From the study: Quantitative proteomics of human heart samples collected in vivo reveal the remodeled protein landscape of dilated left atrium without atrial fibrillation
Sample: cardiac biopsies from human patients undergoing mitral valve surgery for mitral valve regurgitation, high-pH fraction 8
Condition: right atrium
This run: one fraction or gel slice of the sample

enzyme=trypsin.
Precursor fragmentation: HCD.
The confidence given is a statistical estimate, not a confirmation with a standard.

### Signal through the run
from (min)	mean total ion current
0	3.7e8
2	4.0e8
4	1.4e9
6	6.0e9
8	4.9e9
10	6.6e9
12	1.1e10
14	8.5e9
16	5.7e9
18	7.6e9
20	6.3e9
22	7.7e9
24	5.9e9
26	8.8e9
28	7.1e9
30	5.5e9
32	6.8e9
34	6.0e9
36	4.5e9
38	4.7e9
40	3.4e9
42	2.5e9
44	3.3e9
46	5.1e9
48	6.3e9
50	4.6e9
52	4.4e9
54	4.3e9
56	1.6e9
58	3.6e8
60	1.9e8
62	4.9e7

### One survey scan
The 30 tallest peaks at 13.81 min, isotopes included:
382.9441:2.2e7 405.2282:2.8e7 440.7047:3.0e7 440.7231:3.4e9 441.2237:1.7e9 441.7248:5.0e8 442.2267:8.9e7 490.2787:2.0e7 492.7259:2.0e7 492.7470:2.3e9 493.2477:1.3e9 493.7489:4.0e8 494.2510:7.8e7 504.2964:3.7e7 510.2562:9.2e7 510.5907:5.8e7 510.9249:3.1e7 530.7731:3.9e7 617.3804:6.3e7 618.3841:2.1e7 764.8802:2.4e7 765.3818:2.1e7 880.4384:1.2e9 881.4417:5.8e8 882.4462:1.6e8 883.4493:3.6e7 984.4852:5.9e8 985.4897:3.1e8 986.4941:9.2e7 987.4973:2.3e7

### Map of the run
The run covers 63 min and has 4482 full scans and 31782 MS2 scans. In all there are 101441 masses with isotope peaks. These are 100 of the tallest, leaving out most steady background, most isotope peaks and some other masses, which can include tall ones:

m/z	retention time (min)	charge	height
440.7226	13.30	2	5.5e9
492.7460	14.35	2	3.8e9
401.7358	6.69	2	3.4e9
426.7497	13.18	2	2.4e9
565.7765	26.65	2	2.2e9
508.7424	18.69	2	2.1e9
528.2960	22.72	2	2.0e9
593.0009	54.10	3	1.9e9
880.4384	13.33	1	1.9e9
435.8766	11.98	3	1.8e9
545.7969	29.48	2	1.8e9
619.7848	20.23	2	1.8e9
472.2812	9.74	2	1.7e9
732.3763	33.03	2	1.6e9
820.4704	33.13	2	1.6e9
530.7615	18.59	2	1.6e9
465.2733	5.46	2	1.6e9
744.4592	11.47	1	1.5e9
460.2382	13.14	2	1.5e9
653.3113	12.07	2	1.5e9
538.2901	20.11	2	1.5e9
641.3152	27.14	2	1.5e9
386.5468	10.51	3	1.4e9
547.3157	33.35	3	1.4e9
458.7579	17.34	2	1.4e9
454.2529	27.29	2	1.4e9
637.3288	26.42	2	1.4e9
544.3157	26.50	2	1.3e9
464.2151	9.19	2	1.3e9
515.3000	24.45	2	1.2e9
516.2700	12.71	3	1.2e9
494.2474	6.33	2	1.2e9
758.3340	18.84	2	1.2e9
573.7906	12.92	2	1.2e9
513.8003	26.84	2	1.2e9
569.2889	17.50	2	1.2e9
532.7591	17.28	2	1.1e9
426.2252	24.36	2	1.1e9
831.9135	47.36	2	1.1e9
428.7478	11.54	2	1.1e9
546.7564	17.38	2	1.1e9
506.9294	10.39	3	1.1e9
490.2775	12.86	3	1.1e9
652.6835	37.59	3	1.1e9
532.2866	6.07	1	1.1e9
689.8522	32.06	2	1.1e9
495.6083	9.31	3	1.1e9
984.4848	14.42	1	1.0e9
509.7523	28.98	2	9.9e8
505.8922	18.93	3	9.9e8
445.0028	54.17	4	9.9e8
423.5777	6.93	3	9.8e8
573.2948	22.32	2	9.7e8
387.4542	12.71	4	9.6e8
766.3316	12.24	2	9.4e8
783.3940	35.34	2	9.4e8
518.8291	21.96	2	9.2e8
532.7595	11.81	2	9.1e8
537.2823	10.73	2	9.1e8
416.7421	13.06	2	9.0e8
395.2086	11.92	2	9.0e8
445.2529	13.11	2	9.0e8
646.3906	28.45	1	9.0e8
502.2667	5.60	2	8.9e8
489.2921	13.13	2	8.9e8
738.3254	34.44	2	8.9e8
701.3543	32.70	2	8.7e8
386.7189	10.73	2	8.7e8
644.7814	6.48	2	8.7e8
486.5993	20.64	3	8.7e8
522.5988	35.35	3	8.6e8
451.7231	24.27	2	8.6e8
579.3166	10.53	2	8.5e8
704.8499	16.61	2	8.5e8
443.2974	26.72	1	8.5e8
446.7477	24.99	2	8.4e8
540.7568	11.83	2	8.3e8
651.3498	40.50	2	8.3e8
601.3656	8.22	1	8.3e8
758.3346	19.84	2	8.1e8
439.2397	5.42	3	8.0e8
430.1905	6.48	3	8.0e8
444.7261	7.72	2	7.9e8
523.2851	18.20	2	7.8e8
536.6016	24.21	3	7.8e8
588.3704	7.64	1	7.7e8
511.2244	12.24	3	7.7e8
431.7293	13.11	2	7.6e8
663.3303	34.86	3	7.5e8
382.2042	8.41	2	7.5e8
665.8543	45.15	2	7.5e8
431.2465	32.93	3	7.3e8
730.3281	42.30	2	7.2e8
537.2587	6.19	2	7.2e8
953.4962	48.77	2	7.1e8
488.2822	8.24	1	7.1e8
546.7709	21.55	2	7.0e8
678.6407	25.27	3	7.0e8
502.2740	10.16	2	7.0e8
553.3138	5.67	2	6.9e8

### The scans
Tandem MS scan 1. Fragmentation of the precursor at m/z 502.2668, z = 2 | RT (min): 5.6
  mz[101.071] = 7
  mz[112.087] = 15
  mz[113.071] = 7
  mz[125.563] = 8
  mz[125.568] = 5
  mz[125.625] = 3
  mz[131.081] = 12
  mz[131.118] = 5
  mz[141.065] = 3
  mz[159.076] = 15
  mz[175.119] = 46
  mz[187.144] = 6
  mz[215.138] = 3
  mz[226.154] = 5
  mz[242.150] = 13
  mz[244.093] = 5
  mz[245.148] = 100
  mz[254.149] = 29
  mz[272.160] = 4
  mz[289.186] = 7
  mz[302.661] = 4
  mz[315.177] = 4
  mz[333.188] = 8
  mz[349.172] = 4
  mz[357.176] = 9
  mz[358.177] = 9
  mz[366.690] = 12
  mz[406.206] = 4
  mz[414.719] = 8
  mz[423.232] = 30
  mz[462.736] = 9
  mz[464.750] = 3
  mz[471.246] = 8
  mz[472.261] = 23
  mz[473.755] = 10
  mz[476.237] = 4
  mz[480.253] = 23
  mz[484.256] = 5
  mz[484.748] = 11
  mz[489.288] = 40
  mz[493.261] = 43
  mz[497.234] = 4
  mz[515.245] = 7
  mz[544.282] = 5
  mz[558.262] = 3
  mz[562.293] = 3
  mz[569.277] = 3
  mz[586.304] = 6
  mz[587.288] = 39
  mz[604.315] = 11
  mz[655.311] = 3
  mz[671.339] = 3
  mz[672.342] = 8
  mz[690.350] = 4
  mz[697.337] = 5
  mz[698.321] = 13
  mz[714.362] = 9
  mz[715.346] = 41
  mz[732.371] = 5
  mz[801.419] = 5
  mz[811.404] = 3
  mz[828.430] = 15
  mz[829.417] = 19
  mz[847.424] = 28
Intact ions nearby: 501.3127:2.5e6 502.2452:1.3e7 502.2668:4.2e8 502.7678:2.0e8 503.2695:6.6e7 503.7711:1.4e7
Fragment assignments: 175.119: y1 +R; 489.288: y4 +GTR; 245.148: y4^2+; 604.315: y5 +D; 302.661: y5^2+; 732.371: y6 +Q; 366.690: y6^2+; 423.232: y7^2+ +L; 473.755: y8^2+ +T; 159.076: b2 +GT; 272.160: b3 +L; 515.245: b5 +QD; 829.417: b8 +GTR; 472.261: y4-NH3; 586.304: y5-H2O; 587.288: y5-NH3; 714.362: y6-H2O; 715.346: y6-NH3; 358.177: y6-NH3^2+; 828.430: y7-NH3; 414.719: y7-NH3^2+; 464.750: y8-H2O^2+; 141.065: b2-H2O; 254.149: b3-H2O; 497.234: b5-H2O; 811.404: b8-H2O; 406.206: b8-H2O^2+; 131.081: a2; 801.419: a8; 493.261: precursor-H2O^2+; 187.144: internal TL-CO; 215.138: internal TL; 242.150: internal LQ; 244.093: internal QD; 315.177: internal GTR; 357.176: internal LQD; 101.071: immonium Q; 112.087: immonium R-NH3
Top candidate: GTLQDGTRR [firm]

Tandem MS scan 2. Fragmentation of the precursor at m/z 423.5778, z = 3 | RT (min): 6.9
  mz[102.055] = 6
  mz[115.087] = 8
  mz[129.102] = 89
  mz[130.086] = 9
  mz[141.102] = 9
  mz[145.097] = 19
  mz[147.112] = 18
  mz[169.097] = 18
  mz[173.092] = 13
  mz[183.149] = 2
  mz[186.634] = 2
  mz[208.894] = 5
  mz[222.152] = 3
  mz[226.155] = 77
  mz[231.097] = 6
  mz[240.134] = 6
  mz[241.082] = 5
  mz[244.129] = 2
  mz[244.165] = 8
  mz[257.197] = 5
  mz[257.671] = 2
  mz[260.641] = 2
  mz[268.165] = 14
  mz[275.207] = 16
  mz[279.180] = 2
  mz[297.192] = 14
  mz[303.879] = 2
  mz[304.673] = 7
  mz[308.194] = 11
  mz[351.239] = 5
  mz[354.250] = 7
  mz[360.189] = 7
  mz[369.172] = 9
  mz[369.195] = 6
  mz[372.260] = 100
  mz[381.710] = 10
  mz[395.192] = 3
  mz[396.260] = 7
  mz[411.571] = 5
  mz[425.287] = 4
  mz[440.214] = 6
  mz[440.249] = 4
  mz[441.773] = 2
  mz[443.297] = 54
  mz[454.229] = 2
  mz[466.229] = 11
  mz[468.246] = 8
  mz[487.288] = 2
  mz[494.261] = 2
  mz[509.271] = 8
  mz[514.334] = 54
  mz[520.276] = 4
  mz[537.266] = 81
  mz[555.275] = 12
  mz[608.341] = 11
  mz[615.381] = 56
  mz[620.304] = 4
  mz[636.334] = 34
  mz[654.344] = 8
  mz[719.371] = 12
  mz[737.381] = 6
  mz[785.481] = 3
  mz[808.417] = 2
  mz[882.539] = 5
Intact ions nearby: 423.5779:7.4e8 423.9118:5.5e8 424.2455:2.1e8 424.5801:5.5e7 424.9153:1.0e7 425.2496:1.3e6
Fragment assignments: 147.112: y1 +K; 275.207: y2 +K; 372.260: y3 +P; 186.634: y3^2+; 443.297: y4 +A; 222.152: y4^2+; 514.334: y5 +A; 257.671: y5^2+; 615.381: y6 +T; 308.194: y6^2+; 785.481: y8 +AV; 882.539: y9 +P; 441.773: y9^2+; 555.275: b5; 654.344: b6 +V; 129.102: y1-H2O; 130.086: y1-NH3; 257.197: y2-H2O; 354.250: y3-H2O; 425.287: y4-H2O; 241.082: b2-H2O; 369.172: b3-H2O; 466.229: b4-H2O; 537.266: b5-H2O; 636.334: b6-H2O; 737.381: b7-H2O; 369.195: b7-H2O^2+; 808.417: b8-H2O; 102.055: a1; 231.097: a2; 141.102: internal PA-CO; 145.097: internal TA-CO; 169.097: internal PA; 173.092: internal TA; 226.155: internal KP; 240.134: internal AAP; 244.129: internal TAA; 268.165: internal PAV; 297.192: internal KPA; 396.260: internal KPAV; 440.249: internal PAVTA
Top candidate: EEKPAVTAAPKK [firm]

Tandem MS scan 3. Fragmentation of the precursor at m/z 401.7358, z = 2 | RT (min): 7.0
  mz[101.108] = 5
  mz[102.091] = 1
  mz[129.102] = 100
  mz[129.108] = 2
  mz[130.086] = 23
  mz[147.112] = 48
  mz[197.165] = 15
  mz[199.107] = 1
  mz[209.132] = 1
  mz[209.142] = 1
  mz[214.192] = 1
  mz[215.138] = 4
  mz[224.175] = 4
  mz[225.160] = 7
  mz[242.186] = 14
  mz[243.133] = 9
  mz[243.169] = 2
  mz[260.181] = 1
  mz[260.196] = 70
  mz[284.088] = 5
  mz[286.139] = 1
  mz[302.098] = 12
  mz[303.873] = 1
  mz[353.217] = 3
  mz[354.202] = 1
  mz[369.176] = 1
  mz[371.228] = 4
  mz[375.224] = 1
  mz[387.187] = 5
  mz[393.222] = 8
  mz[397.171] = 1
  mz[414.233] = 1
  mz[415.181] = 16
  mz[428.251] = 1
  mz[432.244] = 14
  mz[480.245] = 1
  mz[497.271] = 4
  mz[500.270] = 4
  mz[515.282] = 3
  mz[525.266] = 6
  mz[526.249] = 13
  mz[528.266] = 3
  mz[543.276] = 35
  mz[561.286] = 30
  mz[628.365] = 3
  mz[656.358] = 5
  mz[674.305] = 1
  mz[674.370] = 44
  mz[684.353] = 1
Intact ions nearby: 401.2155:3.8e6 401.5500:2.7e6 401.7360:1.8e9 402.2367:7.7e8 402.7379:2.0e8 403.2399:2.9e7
Fragment assignments: 147.112: y1 +K; 260.196: y2 +L; 375.224: y3 +D; 432.244: y4 +G; 561.286: y5 +E; 674.370: y6 +L; 242.186: b2 +KL; 371.228: b3 +E; 428.251: b4 +G; 543.276: b5 +D; 656.358: b6 +L; 129.102: y1-H2O; 130.086: y1-NH3; 243.169: y2-NH3; 414.233: y4-H2O; 224.175: b2-H2O; 225.160: b2-NH3; 353.217: b3-H2O; 354.202: b3-NH3; 525.266: b5-H2O; 526.249: b5-NH3; 101.108: a1; 214.192: a2; 515.282: a5; 628.365: a6; 393.222: precursor-NH3^2+; 215.138: internal LE-CO; 243.133: internal LE; 284.088: internal EGD-H2O; 286.139: internal GDL; 302.098: internal EGD; 415.181: internal LEGD
Top candidate: KLEGDLK [speculative]; or KLEGDIK [speculative]; or KIEGDLK [speculative]
These differ only by I and L, which have the same mass.

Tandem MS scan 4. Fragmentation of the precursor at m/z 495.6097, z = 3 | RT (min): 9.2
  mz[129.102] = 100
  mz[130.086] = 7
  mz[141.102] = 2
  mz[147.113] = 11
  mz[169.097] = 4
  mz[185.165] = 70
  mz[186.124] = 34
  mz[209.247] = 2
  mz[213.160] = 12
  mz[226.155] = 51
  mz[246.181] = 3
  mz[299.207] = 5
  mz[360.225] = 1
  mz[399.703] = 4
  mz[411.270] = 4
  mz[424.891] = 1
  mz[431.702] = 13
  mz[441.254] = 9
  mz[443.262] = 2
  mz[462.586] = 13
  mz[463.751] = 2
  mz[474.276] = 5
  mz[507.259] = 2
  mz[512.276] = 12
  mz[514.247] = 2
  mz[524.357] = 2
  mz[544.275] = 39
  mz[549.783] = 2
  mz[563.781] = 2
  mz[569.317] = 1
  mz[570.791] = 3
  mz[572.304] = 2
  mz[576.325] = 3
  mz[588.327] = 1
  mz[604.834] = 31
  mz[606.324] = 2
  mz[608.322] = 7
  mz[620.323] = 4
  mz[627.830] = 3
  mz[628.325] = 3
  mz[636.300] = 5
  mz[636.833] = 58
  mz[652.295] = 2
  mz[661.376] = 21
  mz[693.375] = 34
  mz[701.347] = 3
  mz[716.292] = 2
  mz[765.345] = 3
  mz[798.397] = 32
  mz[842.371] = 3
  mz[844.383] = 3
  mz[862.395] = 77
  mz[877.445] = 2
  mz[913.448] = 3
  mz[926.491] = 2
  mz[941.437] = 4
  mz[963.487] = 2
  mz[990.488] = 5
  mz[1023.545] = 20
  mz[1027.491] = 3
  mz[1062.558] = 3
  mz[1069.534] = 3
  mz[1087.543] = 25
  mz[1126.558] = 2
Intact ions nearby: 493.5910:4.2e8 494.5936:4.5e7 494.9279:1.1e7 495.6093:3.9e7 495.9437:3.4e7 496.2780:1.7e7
Fragment assignments: 147.113: y1 +K; 246.181: y2 +V; 360.225: y3 +N; 507.259: y4 +M(ox); 636.300: y5 +E; 765.345: y6 +E; 862.395: y7 +P; 431.702: y7^2+; 990.488: y8 +K; 1087.543: y9 +P; 544.275: y9^2+; 608.322: y10^2+ +K; 636.833: y11^2+ +G; 424.891: y11^3+; 693.375: y12^2+ +L; 462.586: y12^3+; 213.160: b2 +VL; 620.323: b11^2+; 129.102: y1-H2O; 130.086: y1-NH3; 443.262: y4-CH4SO; 572.304: y5-CH4SO; 701.347: y6-CH4SO; 798.397: y7-CH4SO; 844.383: y7-H2O; 399.703: y7-CH4SO^2+; 926.491: y8-CH4SO; 1023.545: y9-CH4SO; 1069.534: y9-H2O; 512.276: y9-CH4SO^2+; 576.325: y10-CH4SO^2+; 604.834: y11-CH4SO^2+; 627.830: y11-H2O^2+; 628.325: y11-NH3^2+; 661.376: y12-CH4SO^2+; 185.165: a2; 474.276: precursor-CH4SO^3+; 186.124: internal GK; 226.155: internal KP; 299.207: internal LGK; 411.270: internal GKPK; 716.292: internal PEEM(ox)NV
Top candidate: VLGKPKPEEM(ox)NVK [firm]

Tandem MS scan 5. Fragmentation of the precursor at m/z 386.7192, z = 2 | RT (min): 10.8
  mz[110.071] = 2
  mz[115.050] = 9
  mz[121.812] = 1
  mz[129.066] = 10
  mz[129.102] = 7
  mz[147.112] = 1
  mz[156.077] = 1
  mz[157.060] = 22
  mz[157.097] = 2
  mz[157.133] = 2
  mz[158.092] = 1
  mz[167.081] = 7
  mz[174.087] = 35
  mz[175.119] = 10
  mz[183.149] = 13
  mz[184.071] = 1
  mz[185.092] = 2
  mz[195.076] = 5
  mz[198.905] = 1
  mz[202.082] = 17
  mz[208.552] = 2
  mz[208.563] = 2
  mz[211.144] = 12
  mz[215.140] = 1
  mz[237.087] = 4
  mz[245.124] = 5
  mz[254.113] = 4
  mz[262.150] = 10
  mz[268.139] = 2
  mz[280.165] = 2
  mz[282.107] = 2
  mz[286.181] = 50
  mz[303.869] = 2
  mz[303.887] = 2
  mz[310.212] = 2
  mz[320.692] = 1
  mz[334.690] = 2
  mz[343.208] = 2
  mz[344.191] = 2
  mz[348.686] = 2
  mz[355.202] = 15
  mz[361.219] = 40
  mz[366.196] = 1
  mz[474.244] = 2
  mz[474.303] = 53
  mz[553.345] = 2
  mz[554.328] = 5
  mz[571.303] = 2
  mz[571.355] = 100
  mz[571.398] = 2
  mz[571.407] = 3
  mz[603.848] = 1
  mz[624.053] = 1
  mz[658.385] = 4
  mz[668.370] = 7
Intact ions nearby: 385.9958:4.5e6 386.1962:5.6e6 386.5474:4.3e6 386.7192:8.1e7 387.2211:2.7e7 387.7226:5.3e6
Fragment assignments: 175.119: y1 +R; 262.150: y2 +S; 361.219: y3 +V; 474.303: y4 +L; 571.355: y5 +P; 286.181: y5^2+; 658.385: y6 +S; 202.082: b2 +NS; 158.092: y1-NH3; 245.124: y2-NH3; 343.208: y3-H2O; 344.191: y3-NH3; 553.345: y5-H2O; 554.328: y5-NH3; 320.692: y6-H2O^2+; 184.071: b2-H2O; 282.107: b3-NH3; 174.087: a2; 157.097: internal SP-CO; 167.081: internal SP-H2O; 183.149: internal PL-CO; 185.092: internal SP; 211.144: internal PL; 310.212: internal PLV
Top candidate: NSPLVSR [firm]

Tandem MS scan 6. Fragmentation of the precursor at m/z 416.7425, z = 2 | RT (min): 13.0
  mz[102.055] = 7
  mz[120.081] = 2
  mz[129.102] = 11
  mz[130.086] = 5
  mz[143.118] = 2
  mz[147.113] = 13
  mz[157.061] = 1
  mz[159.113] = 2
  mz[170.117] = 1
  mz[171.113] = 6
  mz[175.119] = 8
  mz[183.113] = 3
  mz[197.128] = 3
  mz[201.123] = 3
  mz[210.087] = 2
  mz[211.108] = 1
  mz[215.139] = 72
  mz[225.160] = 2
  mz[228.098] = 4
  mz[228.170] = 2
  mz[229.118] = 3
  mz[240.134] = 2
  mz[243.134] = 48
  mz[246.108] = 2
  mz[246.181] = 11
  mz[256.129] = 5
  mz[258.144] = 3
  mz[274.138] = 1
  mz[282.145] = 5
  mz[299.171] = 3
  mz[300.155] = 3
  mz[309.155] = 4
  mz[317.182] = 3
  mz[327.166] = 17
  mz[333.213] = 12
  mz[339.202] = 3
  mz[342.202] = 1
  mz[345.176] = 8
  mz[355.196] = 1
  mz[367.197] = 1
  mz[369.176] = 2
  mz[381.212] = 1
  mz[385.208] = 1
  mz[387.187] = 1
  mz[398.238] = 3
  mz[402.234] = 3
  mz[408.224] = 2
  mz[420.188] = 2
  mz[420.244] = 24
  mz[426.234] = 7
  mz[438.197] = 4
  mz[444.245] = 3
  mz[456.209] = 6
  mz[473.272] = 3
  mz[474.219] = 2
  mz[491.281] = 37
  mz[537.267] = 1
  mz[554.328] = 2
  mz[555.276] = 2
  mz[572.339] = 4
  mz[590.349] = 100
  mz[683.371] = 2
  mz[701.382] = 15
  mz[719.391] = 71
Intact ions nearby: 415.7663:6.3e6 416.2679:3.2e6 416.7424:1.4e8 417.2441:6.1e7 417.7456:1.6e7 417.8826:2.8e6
Fragment assignments: 147.113: y1 +K; 246.181: y2 +V; 333.213: y3 +S; 420.244: y4 +S; 491.281: y5 +A; 590.349: y6 +V; 719.391: y7 +E; 243.134: b2 +IE; 342.202: b3 +V; 129.102: y1-H2O; 130.086: y1-NH3; 228.170: y2-H2O; 402.234: y4-H2O; 473.272: y5-H2O; 572.339: y6-H2O; 701.382: y7-H2O; 215.139: a2; 408.224: precursor-NH3^2+; 143.118: internal VA-CO; 171.113: internal VA; 201.123: internal EV-CO; 211.108: internal EV-H2O; 228.098: internal ASS-H2O; 229.118: internal EV; 240.134: internal VAS-H2O; 246.108: internal ASS; 256.129: internal SSV-H2O; 258.144: internal VAS; 274.138: internal SSV; 282.145: internal EVA-H2O; 300.155: internal EVA; 345.176: internal VASS; 387.187: internal EVAS; 102.055: immonium E
Top candidate: IEVASSVK [firm]

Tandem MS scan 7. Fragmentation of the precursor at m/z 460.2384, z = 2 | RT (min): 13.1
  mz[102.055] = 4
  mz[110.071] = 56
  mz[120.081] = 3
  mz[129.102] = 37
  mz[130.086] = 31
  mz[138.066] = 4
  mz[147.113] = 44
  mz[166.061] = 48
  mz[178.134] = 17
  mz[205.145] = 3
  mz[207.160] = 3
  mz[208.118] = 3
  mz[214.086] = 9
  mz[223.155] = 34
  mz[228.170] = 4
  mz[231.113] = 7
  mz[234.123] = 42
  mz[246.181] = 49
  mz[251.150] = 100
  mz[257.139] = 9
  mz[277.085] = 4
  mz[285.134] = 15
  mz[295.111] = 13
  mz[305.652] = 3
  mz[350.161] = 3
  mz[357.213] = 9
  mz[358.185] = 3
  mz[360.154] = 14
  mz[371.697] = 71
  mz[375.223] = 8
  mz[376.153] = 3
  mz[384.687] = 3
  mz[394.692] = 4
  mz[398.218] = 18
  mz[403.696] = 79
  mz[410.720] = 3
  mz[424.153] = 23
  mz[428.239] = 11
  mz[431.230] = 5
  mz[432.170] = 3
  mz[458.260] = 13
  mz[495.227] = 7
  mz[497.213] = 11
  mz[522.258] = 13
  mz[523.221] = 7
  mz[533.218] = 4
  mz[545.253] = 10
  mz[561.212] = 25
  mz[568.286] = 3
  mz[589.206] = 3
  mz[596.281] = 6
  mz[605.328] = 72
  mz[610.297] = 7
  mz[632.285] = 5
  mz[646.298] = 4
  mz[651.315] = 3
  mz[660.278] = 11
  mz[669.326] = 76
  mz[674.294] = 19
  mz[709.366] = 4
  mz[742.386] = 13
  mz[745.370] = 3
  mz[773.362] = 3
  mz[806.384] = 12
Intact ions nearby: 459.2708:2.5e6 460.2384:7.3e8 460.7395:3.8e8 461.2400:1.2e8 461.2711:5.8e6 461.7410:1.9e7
Fragment assignments: 147.113: y1 +K; 246.181: y2 +V; 375.223: y3 +E; 522.258: y4 +M(ox); 669.326: y5 +F; 806.384: y6 +H; 403.696: y6^2+; 251.150: b2 +LH; 398.218: b3 +F; 545.253: b4 +M(ox); 674.294: b5 +E; 773.362: b6 +V; 129.102: y1-H2O; 130.086: y1-NH3; 228.170: y2-H2O; 357.213: y3-H2O; 458.260: y4-CH4SO; 605.328: y5-CH4SO; 651.315: y5-H2O; 742.386: y6-CH4SO; 371.697: y6-CH4SO^2+; 394.692: y6-H2O^2+; 610.297: b5-CH4SO; 709.366: b6-CH4SO; 223.155: a2; 646.298: a5; 745.370: a6; 428.239: precursor-CH4SO^2+; 257.139: internal HF-CO; 277.085: internal M(ox)E; 285.134: internal HF; 295.111: internal FM(ox); 376.153: internal M(ox)EV; 424.153: internal FM(ox)E; 432.170: internal HFM(ox); 523.221: internal FM(ox)EV; 561.212: internal HFM(ox)E; 102.055: immonium E; 110.071: immonium H; 120.081: immonium F
Top candidate: LHFM(ox)EVK [firm]

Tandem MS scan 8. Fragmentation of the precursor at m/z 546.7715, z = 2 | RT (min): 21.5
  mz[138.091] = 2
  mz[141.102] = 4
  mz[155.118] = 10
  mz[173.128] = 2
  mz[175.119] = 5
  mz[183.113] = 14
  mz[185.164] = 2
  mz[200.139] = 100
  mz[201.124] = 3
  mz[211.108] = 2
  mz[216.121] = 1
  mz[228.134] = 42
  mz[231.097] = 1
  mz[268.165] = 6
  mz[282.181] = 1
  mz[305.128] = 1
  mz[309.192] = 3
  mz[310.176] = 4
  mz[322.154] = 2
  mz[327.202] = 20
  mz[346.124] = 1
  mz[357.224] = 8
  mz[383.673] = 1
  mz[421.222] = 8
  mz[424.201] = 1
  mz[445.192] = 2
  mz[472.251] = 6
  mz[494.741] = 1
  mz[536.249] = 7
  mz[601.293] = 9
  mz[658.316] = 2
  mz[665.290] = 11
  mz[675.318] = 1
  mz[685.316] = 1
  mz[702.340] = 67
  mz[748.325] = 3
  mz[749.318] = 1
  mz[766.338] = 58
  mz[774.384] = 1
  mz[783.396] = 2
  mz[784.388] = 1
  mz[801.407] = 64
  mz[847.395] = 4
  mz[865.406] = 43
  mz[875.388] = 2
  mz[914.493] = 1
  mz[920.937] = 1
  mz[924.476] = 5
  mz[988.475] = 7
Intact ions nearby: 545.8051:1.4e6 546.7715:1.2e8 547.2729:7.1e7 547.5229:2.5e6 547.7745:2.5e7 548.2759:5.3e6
Fragment assignments: 175.119: y1 +R; 322.154: y2 +M(ox); 421.222: y3 +V; 536.249: y4 +D; 665.290: y5 +E; 766.338: y6 +T; 383.673: y6^2+; 865.406: y7 +V; 228.134: b2 +NL; 327.202: b3 +V; 305.128: y2-NH3; 357.224: y3-CH4SO; 472.251: y4-CH4SO; 601.293: y5-CH4SO; 702.340: y6-CH4SO; 748.325: y6-H2O; 749.318: y6-NH3; 801.407: y7-CH4SO; 847.395: y7-H2O; 424.201: y7-H2O^2+; 914.493: y8-CH4SO; 211.108: b2-NH3; 309.192: b3-H2O; 310.176: b3-NH3; 200.139: a2; 173.128: internal VT-CO; 183.113: internal VT-H2O; 201.124: internal VT; 231.097: internal TE; 346.124: internal TED; 445.192: internal VTED
Top candidate: NLVTEDVM(ox)R [firm]

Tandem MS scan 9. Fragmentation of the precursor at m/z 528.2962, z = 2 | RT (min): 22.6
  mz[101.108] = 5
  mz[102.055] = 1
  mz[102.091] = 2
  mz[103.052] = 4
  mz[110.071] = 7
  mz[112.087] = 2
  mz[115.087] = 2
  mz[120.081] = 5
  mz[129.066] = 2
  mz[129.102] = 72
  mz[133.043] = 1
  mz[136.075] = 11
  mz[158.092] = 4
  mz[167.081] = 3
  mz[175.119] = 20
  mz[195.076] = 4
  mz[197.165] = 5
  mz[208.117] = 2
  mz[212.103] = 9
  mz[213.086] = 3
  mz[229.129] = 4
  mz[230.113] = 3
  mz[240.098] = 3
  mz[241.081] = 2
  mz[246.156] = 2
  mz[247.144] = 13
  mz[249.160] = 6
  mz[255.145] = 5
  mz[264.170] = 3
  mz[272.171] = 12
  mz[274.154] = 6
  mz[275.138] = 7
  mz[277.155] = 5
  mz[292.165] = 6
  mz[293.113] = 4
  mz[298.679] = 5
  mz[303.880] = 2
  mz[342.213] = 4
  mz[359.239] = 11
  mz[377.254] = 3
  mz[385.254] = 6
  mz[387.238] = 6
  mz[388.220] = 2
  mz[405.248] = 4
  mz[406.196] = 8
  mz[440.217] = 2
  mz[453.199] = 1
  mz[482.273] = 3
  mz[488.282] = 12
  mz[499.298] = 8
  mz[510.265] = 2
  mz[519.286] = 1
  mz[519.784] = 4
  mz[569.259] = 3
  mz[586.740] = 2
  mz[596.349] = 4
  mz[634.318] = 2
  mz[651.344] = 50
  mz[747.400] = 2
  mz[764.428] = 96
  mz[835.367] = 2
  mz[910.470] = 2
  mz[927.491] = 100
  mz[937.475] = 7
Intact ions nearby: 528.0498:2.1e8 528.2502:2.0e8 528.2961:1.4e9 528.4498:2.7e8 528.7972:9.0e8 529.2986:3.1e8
Fragment assignments: 175.119: y1 +R; 246.156: y2 +A; 359.239: y3 +I; 488.282: y4 +E; 651.344: y5 +Y; 764.428: y6 +L; 927.491: y7 +Y; 292.165: b2 +KY; 405.248: b3 +L; 158.092: y1-NH3; 229.129: y2-NH3; 342.213: y3-NH3; 634.318: y5-NH3; 747.400: y6-NH3; 910.470: y7-NH3; 274.154: b2-H2O; 275.138: b2-NH3; 387.238: b3-H2O; 388.220: b3-NH3; 101.108: a1; 264.170: a2; 377.254: a3; 519.286: precursor-H2O^2+; 519.784: precursor-NH3^2+; 249.160: internal YL-CO; 277.155: internal YL; 293.113: internal YE; 406.196: internal LYE; 440.217: internal YLY; 569.259: internal YLYE; 102.055: immonium E; 112.087: immonium R-NH3; 136.075: immonium Y
Top candidate: KYLYEIAR [firm]

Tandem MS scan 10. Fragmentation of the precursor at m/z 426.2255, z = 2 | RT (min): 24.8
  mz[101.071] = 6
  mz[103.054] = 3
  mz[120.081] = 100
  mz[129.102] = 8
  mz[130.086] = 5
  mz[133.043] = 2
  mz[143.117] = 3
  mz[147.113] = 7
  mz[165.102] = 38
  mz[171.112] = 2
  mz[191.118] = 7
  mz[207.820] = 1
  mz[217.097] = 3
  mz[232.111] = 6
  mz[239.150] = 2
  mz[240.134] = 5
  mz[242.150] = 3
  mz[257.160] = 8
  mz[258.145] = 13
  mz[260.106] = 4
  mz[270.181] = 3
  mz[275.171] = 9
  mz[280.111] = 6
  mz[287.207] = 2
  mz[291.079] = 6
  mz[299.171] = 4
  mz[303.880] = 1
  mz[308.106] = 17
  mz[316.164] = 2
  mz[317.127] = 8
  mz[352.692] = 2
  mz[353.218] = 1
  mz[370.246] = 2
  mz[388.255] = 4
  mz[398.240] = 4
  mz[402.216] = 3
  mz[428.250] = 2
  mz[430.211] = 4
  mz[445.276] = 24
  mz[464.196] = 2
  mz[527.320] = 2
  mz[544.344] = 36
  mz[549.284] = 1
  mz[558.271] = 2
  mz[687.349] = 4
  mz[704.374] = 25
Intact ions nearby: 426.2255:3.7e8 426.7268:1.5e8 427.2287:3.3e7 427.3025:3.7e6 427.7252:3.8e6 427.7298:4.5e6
Fragment assignments: 147.113: y1 +K; 275.171: y2 +Q; 388.255: y3 +L; 445.276: y4 +G; 544.344: y5 +V; 704.374: y6 +C(cam); 352.692: y6^2+; 308.106: b2 +FC(cam); 464.196: b4 +VG; 129.102: y1-H2O; 130.086: y1-NH3; 257.160: y2-H2O; 258.145: y2-NH3; 370.246: y3-H2O; 428.250: y4-NH3; 527.320: y5-NH3; 687.349: y6-NH3; 280.111: a2; 143.117: internal GL-CO; 171.112: internal GL; 232.111: internal C(cam)V-CO; 242.150: internal LQ; 260.106: internal C(cam)V; 270.181: internal VGL; 299.171: internal GLQ; 317.127: internal C(cam)VG; 398.240: internal VGLQ; 430.211: internal C(cam)VGL; 101.071: immonium Q; 120.081: immonium F; 133.043: immonium C(cam)
Top candidate: FC(cam)VGLQK [firm]

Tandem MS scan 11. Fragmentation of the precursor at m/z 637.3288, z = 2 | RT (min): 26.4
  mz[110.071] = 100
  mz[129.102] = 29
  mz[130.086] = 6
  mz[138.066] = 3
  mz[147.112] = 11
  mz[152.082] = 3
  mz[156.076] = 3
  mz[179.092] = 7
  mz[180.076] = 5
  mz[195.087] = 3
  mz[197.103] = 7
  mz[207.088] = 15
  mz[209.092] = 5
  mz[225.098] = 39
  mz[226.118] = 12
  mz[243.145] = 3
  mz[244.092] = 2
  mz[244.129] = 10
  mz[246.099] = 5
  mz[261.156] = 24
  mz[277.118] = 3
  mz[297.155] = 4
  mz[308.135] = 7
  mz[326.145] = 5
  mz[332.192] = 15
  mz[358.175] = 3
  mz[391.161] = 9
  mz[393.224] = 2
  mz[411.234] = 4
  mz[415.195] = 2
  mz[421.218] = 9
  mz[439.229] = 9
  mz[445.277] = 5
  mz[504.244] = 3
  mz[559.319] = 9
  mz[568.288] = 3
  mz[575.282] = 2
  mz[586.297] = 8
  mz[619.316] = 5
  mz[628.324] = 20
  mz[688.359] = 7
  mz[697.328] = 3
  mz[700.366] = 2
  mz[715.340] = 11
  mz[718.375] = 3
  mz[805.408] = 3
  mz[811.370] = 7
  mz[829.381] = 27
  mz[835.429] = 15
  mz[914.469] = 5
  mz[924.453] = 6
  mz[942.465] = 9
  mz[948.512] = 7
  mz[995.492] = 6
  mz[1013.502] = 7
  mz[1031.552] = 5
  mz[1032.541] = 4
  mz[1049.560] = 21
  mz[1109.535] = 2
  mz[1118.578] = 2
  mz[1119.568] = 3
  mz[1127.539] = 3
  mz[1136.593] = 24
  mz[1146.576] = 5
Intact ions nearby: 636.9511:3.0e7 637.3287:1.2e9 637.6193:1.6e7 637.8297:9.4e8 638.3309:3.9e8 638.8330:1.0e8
Fragment assignments: 147.112: y1 +K; 261.156: y2 +N; 332.192: y3 +A; 445.277: y4 +L; 559.319: y5 +N; 688.359: y6 +E; 835.429: y7 +F; 948.512: y8 +I; 1049.560: y9 +T; 1136.593: y10 +S; 225.098: b2 +HS; 326.145: b3 +T; 439.229: b4 +I; 586.297: b5 +F; 715.340: b6 +E; 358.175: b6^2+; 829.381: b7 +N; 415.195: b7^2+; 942.465: b8 +L; 1013.502: b9 +A; 1127.539: b10 +N; 129.102: y1-H2O; 130.086: y1-NH3; 243.145: y2-H2O; 244.129: y2-NH3; 1031.552: y9-H2O; 1032.541: y9-NH3; 1118.578: y10-H2O; 1119.568: y10-NH3; 207.088: b2-H2O; 308.135: b3-H2O; 421.218: b4-H2O; 568.288: b5-H2O; 697.328: b6-H2O; 811.370: b7-H2O; 924.453: b8-H2O; 995.492: b9-H2O; 1109.535: b10-H2O; 197.103: a2; 411.234: a4; 914.469: a8; 628.324: precursor-H2O^2+; 244.092: internal EN; 277.118: internal FE; 391.161: internal FEN; 504.244: internal IFEN; 110.071: immonium H
Top candidate: HSTIFENLANK [firm]

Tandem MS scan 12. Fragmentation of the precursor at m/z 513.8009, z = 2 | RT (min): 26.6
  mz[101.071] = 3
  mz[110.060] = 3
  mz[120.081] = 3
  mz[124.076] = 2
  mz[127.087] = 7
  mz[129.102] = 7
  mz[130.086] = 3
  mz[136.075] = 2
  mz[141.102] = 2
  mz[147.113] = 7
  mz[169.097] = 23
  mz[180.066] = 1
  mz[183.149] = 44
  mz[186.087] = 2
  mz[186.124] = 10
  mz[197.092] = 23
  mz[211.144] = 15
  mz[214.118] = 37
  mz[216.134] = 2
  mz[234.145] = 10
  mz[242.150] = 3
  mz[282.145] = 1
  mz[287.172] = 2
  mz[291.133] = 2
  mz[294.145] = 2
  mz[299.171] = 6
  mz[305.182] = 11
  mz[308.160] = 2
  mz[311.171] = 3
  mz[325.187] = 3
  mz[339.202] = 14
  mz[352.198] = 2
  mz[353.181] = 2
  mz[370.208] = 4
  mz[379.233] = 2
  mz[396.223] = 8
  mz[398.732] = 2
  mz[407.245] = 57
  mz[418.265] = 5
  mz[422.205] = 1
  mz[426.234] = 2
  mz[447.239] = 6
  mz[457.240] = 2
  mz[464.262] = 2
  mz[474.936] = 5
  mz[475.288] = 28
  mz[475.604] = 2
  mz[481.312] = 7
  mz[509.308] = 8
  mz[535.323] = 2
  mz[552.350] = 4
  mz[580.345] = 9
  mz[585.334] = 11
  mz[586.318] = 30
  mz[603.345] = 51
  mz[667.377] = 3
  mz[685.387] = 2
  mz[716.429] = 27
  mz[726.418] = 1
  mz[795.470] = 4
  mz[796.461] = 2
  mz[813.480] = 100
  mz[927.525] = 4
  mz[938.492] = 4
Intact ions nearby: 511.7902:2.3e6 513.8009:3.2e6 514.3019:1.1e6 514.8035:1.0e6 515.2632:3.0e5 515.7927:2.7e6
Fragment assignments: 147.113: y1 +K; 234.145: y2 +S; 305.182: y3 +A; 418.265: y4 +L; 475.288: y5 +G; 603.345: y6 +Q; 716.429: y7 +I; 813.480: y8 +P; 407.245: y8^2+; 927.525: y9 +N; 464.262: y9^2+; 214.118: b2 +VN; 311.171: b3 +P; 129.102: y1-H2O; 130.086: y1-NH3; 216.134: y2-H2O; 287.172: y3-H2O; 585.334: y6-H2O; 586.318: y6-NH3; 795.470: y8-H2O; 796.461: y8-NH3; 398.732: y8-NH3^2+; 197.092: b2-NH3; 294.145: b3-NH3; 186.124: a2; 183.149: internal PI-CO; 186.087: internal QG; 211.144: internal PI; 242.150: internal IQ; 299.171: internal IQG; 325.187: internal NPI; 339.202: internal PIQ; 370.208: internal QGLA; 396.223: internal PIQG; 509.308: internal PIQGL; 580.345: internal PIQGLA; 101.071: immonium Q
Top candidate: VNPIQGLASK [firm]

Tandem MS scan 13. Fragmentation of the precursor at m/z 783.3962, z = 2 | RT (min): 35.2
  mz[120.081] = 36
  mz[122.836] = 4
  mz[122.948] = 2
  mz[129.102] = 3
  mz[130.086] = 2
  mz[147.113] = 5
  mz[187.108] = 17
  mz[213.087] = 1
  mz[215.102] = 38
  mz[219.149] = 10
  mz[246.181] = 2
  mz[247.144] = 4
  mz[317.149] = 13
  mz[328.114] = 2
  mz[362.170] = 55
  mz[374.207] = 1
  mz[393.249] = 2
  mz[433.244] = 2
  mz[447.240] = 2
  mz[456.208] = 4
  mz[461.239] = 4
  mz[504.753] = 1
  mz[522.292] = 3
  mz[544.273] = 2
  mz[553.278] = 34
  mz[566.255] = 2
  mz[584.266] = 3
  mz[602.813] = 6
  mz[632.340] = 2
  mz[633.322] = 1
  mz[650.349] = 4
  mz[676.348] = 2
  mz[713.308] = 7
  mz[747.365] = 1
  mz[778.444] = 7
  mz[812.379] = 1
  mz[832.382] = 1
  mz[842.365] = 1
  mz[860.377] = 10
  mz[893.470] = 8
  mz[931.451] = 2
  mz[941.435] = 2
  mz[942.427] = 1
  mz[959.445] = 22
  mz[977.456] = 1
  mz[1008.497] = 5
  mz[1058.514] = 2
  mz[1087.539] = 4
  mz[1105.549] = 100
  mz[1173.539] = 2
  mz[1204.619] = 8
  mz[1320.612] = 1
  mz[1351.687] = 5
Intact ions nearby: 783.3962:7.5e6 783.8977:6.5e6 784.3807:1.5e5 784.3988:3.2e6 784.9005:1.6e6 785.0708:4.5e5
Fragment assignments: 147.113: y1 +K; 246.181: y2 +V; 393.249: y3 +F; 522.292: y4 +E; 650.349: y5 +Q; 778.444: y6 +K; 893.470: y7 +D; 447.240: y7^2+; 1008.497: y8 +D; 504.753: y8^2+; 1105.549: y9 +P; 553.278: y9^2+; 1204.619: y10 +V; 602.813: y10^2+; 1351.687: y11 +F; 676.348: y11^2+; 215.102: b2 +DV; 362.170: b3 +F; 461.239: b4 +V; 1173.539: b10; 1320.612: b11 +F; 129.102: y1-H2O; 130.086: y1-NH3; 632.340: y5-H2O; 633.322: y5-NH3; 1087.539: y9-H2O; 544.273: y9-H2O^2+; 187.108: a2; 433.244: a4; 213.087: internal PD; 219.149: internal VF-CO; 247.144: internal VF; 328.114: internal PDD; 456.208: internal PDDK; 584.266: internal PDDKQ; 713.308: internal PDDKQE; 120.081: immonium F
Top candidate: DVFVPDDKQEFVK [firm]

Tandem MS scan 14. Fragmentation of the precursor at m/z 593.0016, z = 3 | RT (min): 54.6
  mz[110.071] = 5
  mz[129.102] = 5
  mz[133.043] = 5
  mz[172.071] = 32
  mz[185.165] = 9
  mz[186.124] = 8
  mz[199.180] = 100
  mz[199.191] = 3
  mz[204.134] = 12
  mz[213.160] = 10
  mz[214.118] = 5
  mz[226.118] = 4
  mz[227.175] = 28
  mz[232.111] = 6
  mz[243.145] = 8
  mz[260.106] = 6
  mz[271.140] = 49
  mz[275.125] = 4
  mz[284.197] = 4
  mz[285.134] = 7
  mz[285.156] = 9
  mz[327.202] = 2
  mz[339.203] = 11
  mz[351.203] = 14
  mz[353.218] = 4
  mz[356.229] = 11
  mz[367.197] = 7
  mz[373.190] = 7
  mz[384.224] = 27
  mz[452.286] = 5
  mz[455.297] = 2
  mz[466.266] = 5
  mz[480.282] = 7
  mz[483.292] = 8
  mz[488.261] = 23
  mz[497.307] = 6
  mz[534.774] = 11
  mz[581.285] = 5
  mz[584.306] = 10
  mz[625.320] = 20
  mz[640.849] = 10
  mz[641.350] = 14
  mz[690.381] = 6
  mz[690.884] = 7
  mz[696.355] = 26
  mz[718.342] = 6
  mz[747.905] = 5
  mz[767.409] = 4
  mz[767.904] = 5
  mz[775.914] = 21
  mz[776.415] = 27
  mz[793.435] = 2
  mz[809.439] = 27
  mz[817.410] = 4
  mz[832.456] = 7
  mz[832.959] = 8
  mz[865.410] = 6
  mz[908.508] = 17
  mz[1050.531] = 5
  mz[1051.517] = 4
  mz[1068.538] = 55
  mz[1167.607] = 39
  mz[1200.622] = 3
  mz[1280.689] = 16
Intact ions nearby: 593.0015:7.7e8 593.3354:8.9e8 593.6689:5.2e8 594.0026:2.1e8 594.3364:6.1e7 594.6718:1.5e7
Fragment assignments: 204.134: y2 +GK; 351.203: y3 +F; 488.261: y4 +H; 625.320: y5 +H; 696.355: y6 +A; 809.439: y7 +L; 908.508: y8 +V; 1068.538: y9 +C(cam); 534.774: y9^2+; 1167.607: y10 +V; 584.306: y10^2+; 1280.689: y11 +L; 640.849: y11^2+; 690.381: y12^2+ +V; 775.914: y14^2+ +GN; 832.456: y15^2+ +L; 227.175: b2 +LL; 284.197: b3 +G; 497.307: b5 +NV; 129.102: y1-H2O; 186.124: y2-H2O; 1051.517: y9-NH3; 767.409: y14-NH3^2+; 480.282: b5-NH3; 199.180: a2; 172.071: internal GN; 185.165: internal VL-CO; 213.160: internal VL; 214.118: internal NV; 232.111: internal VC(cam)-CO; 260.106: internal VC(cam); 271.140: internal GNV; 275.125: internal HH; 285.134: internal HF; 285.156: internal LGN; 327.202: internal NVL; 373.190: internal LVC(cam); 384.224: internal LGNV; 110.071: immonium H; 133.043: immonium C(cam); 641.350: y11^2+ iso1; 690.884: y12^2+ iso1; 767.904: y14-NH3^2+ iso1; 776.415: y14^2+ iso1; 832.959: y15^2+ iso1
Top candidate: LLGNVLVC(cam)VLAHHFGK [firm]

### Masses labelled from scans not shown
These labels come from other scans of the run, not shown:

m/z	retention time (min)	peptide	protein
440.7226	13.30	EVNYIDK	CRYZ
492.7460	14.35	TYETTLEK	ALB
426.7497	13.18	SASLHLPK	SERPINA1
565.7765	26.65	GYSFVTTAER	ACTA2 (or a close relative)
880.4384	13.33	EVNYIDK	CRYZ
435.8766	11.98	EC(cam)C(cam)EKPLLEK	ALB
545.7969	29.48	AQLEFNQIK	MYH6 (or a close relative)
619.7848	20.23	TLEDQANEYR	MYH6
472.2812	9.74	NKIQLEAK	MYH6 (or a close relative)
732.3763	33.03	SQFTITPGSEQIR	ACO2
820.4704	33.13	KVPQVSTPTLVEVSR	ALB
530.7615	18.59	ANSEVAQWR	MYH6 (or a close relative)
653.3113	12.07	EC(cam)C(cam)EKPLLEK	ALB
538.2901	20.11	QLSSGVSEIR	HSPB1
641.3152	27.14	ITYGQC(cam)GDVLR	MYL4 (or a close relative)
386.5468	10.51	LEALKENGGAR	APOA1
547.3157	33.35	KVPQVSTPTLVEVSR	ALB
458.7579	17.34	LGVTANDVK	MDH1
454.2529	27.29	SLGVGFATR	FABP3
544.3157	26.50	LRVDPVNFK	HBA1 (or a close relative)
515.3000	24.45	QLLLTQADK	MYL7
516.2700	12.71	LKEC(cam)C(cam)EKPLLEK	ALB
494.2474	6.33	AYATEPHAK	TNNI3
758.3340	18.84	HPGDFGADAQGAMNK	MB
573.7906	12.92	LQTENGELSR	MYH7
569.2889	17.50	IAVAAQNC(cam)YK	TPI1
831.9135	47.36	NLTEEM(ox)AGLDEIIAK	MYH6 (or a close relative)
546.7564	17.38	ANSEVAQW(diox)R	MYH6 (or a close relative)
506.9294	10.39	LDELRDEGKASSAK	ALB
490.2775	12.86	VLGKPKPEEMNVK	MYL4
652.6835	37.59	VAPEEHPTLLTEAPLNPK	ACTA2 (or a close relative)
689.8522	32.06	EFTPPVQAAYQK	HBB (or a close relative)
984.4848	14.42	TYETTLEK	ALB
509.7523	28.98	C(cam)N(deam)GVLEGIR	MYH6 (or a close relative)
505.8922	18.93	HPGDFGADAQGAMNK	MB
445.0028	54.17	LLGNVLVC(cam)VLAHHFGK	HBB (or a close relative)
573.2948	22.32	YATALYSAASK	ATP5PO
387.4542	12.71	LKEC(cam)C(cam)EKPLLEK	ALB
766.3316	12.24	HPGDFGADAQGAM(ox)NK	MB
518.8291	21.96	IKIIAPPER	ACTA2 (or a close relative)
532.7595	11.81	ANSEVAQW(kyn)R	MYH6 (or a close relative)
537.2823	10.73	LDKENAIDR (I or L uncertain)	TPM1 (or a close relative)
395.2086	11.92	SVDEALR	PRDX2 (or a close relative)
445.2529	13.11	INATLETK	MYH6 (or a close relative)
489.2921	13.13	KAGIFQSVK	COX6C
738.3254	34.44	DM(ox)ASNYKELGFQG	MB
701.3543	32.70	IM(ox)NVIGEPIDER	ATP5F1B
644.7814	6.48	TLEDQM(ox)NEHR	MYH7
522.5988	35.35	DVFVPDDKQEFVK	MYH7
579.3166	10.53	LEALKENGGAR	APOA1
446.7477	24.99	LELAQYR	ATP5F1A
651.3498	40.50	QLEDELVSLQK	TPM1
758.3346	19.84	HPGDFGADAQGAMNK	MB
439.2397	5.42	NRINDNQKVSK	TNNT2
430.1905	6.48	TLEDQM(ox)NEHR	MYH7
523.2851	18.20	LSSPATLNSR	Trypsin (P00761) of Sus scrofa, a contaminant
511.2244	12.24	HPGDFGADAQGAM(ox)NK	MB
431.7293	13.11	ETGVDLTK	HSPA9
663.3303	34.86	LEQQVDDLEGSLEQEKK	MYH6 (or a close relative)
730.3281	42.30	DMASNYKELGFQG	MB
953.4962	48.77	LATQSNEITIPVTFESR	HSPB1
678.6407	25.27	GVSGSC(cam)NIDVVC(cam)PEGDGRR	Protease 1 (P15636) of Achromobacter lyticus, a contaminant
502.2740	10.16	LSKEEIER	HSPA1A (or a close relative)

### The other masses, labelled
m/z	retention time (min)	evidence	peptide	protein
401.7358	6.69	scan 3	KLEGDLK (I or L uncertain)	MYH6 (or a close relative)
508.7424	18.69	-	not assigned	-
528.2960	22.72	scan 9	KYLYEIAR	ALB
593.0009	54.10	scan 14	LLGNVLVC(cam)VLAHHFGK	HBB (or a close relative)
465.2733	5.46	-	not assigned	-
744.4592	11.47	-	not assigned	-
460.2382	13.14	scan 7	LHFM(ox)EVK	MYBPC3
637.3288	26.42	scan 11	HSTIFENLANK	TF
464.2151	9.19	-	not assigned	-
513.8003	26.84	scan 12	VNPIQGLASK	COX4I1
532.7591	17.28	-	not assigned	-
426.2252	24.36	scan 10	FC(cam)VGLQK	CKM
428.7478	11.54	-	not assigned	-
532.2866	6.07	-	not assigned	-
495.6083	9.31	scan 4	VLGKPKPEEM(ox)NVK	MYL4
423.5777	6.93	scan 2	EEKPAVTAAPKK	CRYAB
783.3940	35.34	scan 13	DVFVPDDKQEFVK	MYH7
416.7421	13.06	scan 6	IEVASSVK	ATP2A2
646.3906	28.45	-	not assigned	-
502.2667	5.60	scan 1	GTLQDGTRR	ADH1B (or a close relative)
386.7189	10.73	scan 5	NSPLVSR	MDH2
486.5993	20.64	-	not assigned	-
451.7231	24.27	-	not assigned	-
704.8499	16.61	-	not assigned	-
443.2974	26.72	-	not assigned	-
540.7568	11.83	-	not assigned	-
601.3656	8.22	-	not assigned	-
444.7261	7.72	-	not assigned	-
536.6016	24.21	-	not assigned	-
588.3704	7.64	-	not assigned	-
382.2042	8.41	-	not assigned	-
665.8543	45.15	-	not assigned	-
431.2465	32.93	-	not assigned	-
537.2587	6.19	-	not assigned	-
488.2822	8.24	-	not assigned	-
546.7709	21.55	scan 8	NLVTEDVM(ox)R	GPI
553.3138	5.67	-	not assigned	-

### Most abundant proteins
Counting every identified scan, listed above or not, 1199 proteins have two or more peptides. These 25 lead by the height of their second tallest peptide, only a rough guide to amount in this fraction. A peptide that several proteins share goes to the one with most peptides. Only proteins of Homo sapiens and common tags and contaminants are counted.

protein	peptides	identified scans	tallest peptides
Albumin (ALB, P02768)	80	287	5.1e9 3.8e9 2.0e9
Myosin-6 (MYH6, P13533)	159	688	3.4e9 1.8e9 1.8e9
Actin, aortic smooth muscle (ACTA2, P62736)	31	118	2.2e9 1.8e9 1.1e9
Myosin light chain 4 (MYL4, P12829)	13	72	1.5e9 1.1e9 5.5e8
Hemoglobin subunit beta (HBB, P68871)	20	62	1.9e9 1.1e9 2.6e8
Myosin-7 (MYH7, P12883)	49	134	1.2e9 9.4e8 8.7e8
Myoglobin (MB, P02144)	24	110	1.2e9 8.9e8 2.9e8
Tropomyosin alpha-1 chain (TPM1, P09493)	26	76	9.1e8 8.3e8 6.3e8
Heat shock protein beta-1 (HSPB1, P04792)	8	35	1.5e9 7.1e8 4.4e8
Serotransferrin (TF, P02787)	29	84	1.4e9 6.9e8 5.6e8
Cytochrome c oxidase subunit 6C (COX6C, P09669)	8	14	8.9e8 6.8e8 3.7e8
Heat shock 70 kDa protein 1A (HSPA1A, P0DMV8)	11	22	7.0e8 6.3e8 5.1e7
Protease 1 (P15636, Achromobacter lyticus), a common contaminant	7	46	7.0e8 6.1e8 2.1e8
Troponin T, cardiac muscle (TNNT2, P45379)	17	45	8.0e8 6.0e8 5.9e8
Malate dehydrogenase, mitochondrial (MDH2, P40926)	12	22	8.7e8 6.0e8 1.6e8
ATP synthase F(1) complex subunit alpha, mitochondrial (ATP5F1A, P25705)	19	46	8.4e8 5.9e8 4.6e8
Myosin-binding protein C, cardiac-type (MYBPC3, Q14896)	30	75	1.5e9 5.2e8 3.7e8
Myosin regulatory light chain 2, atrial isoform (MYL7, Q01449)	12	28	1.2e9 5.2e8 4.9e7
Creatine kinase M-type (CKM, P06732)	29	130	1.1e9 5.1e8 3.3e8
Sarcoplasmic/endoplasmic reticulum calcium ATPase 2 (ATP2A2, P16615)	18	38	9.0e8 4.8e8 3.1e8
Immunoglobulin heavy constant gamma 3 (IGHG3, P01860)	6	23	5.8e8 4.3e8 7.6e7
Elongation factor Tu, mitochondrial (TUFM, P49411)	9	17	6.2e8 4.2e8 5.9e7
Desmin (DES, P17661)	24	97	5.4e8 4.1e8 3.1e8
Acetyl-CoA acetyltransferase, mitochondrial (ACAT1, P24752)	10	18	6.8e8 3.9e8 1.1e8
Haptoglobin (HP, P00738)	8	45	3.9e8 3.7e8 1.3e8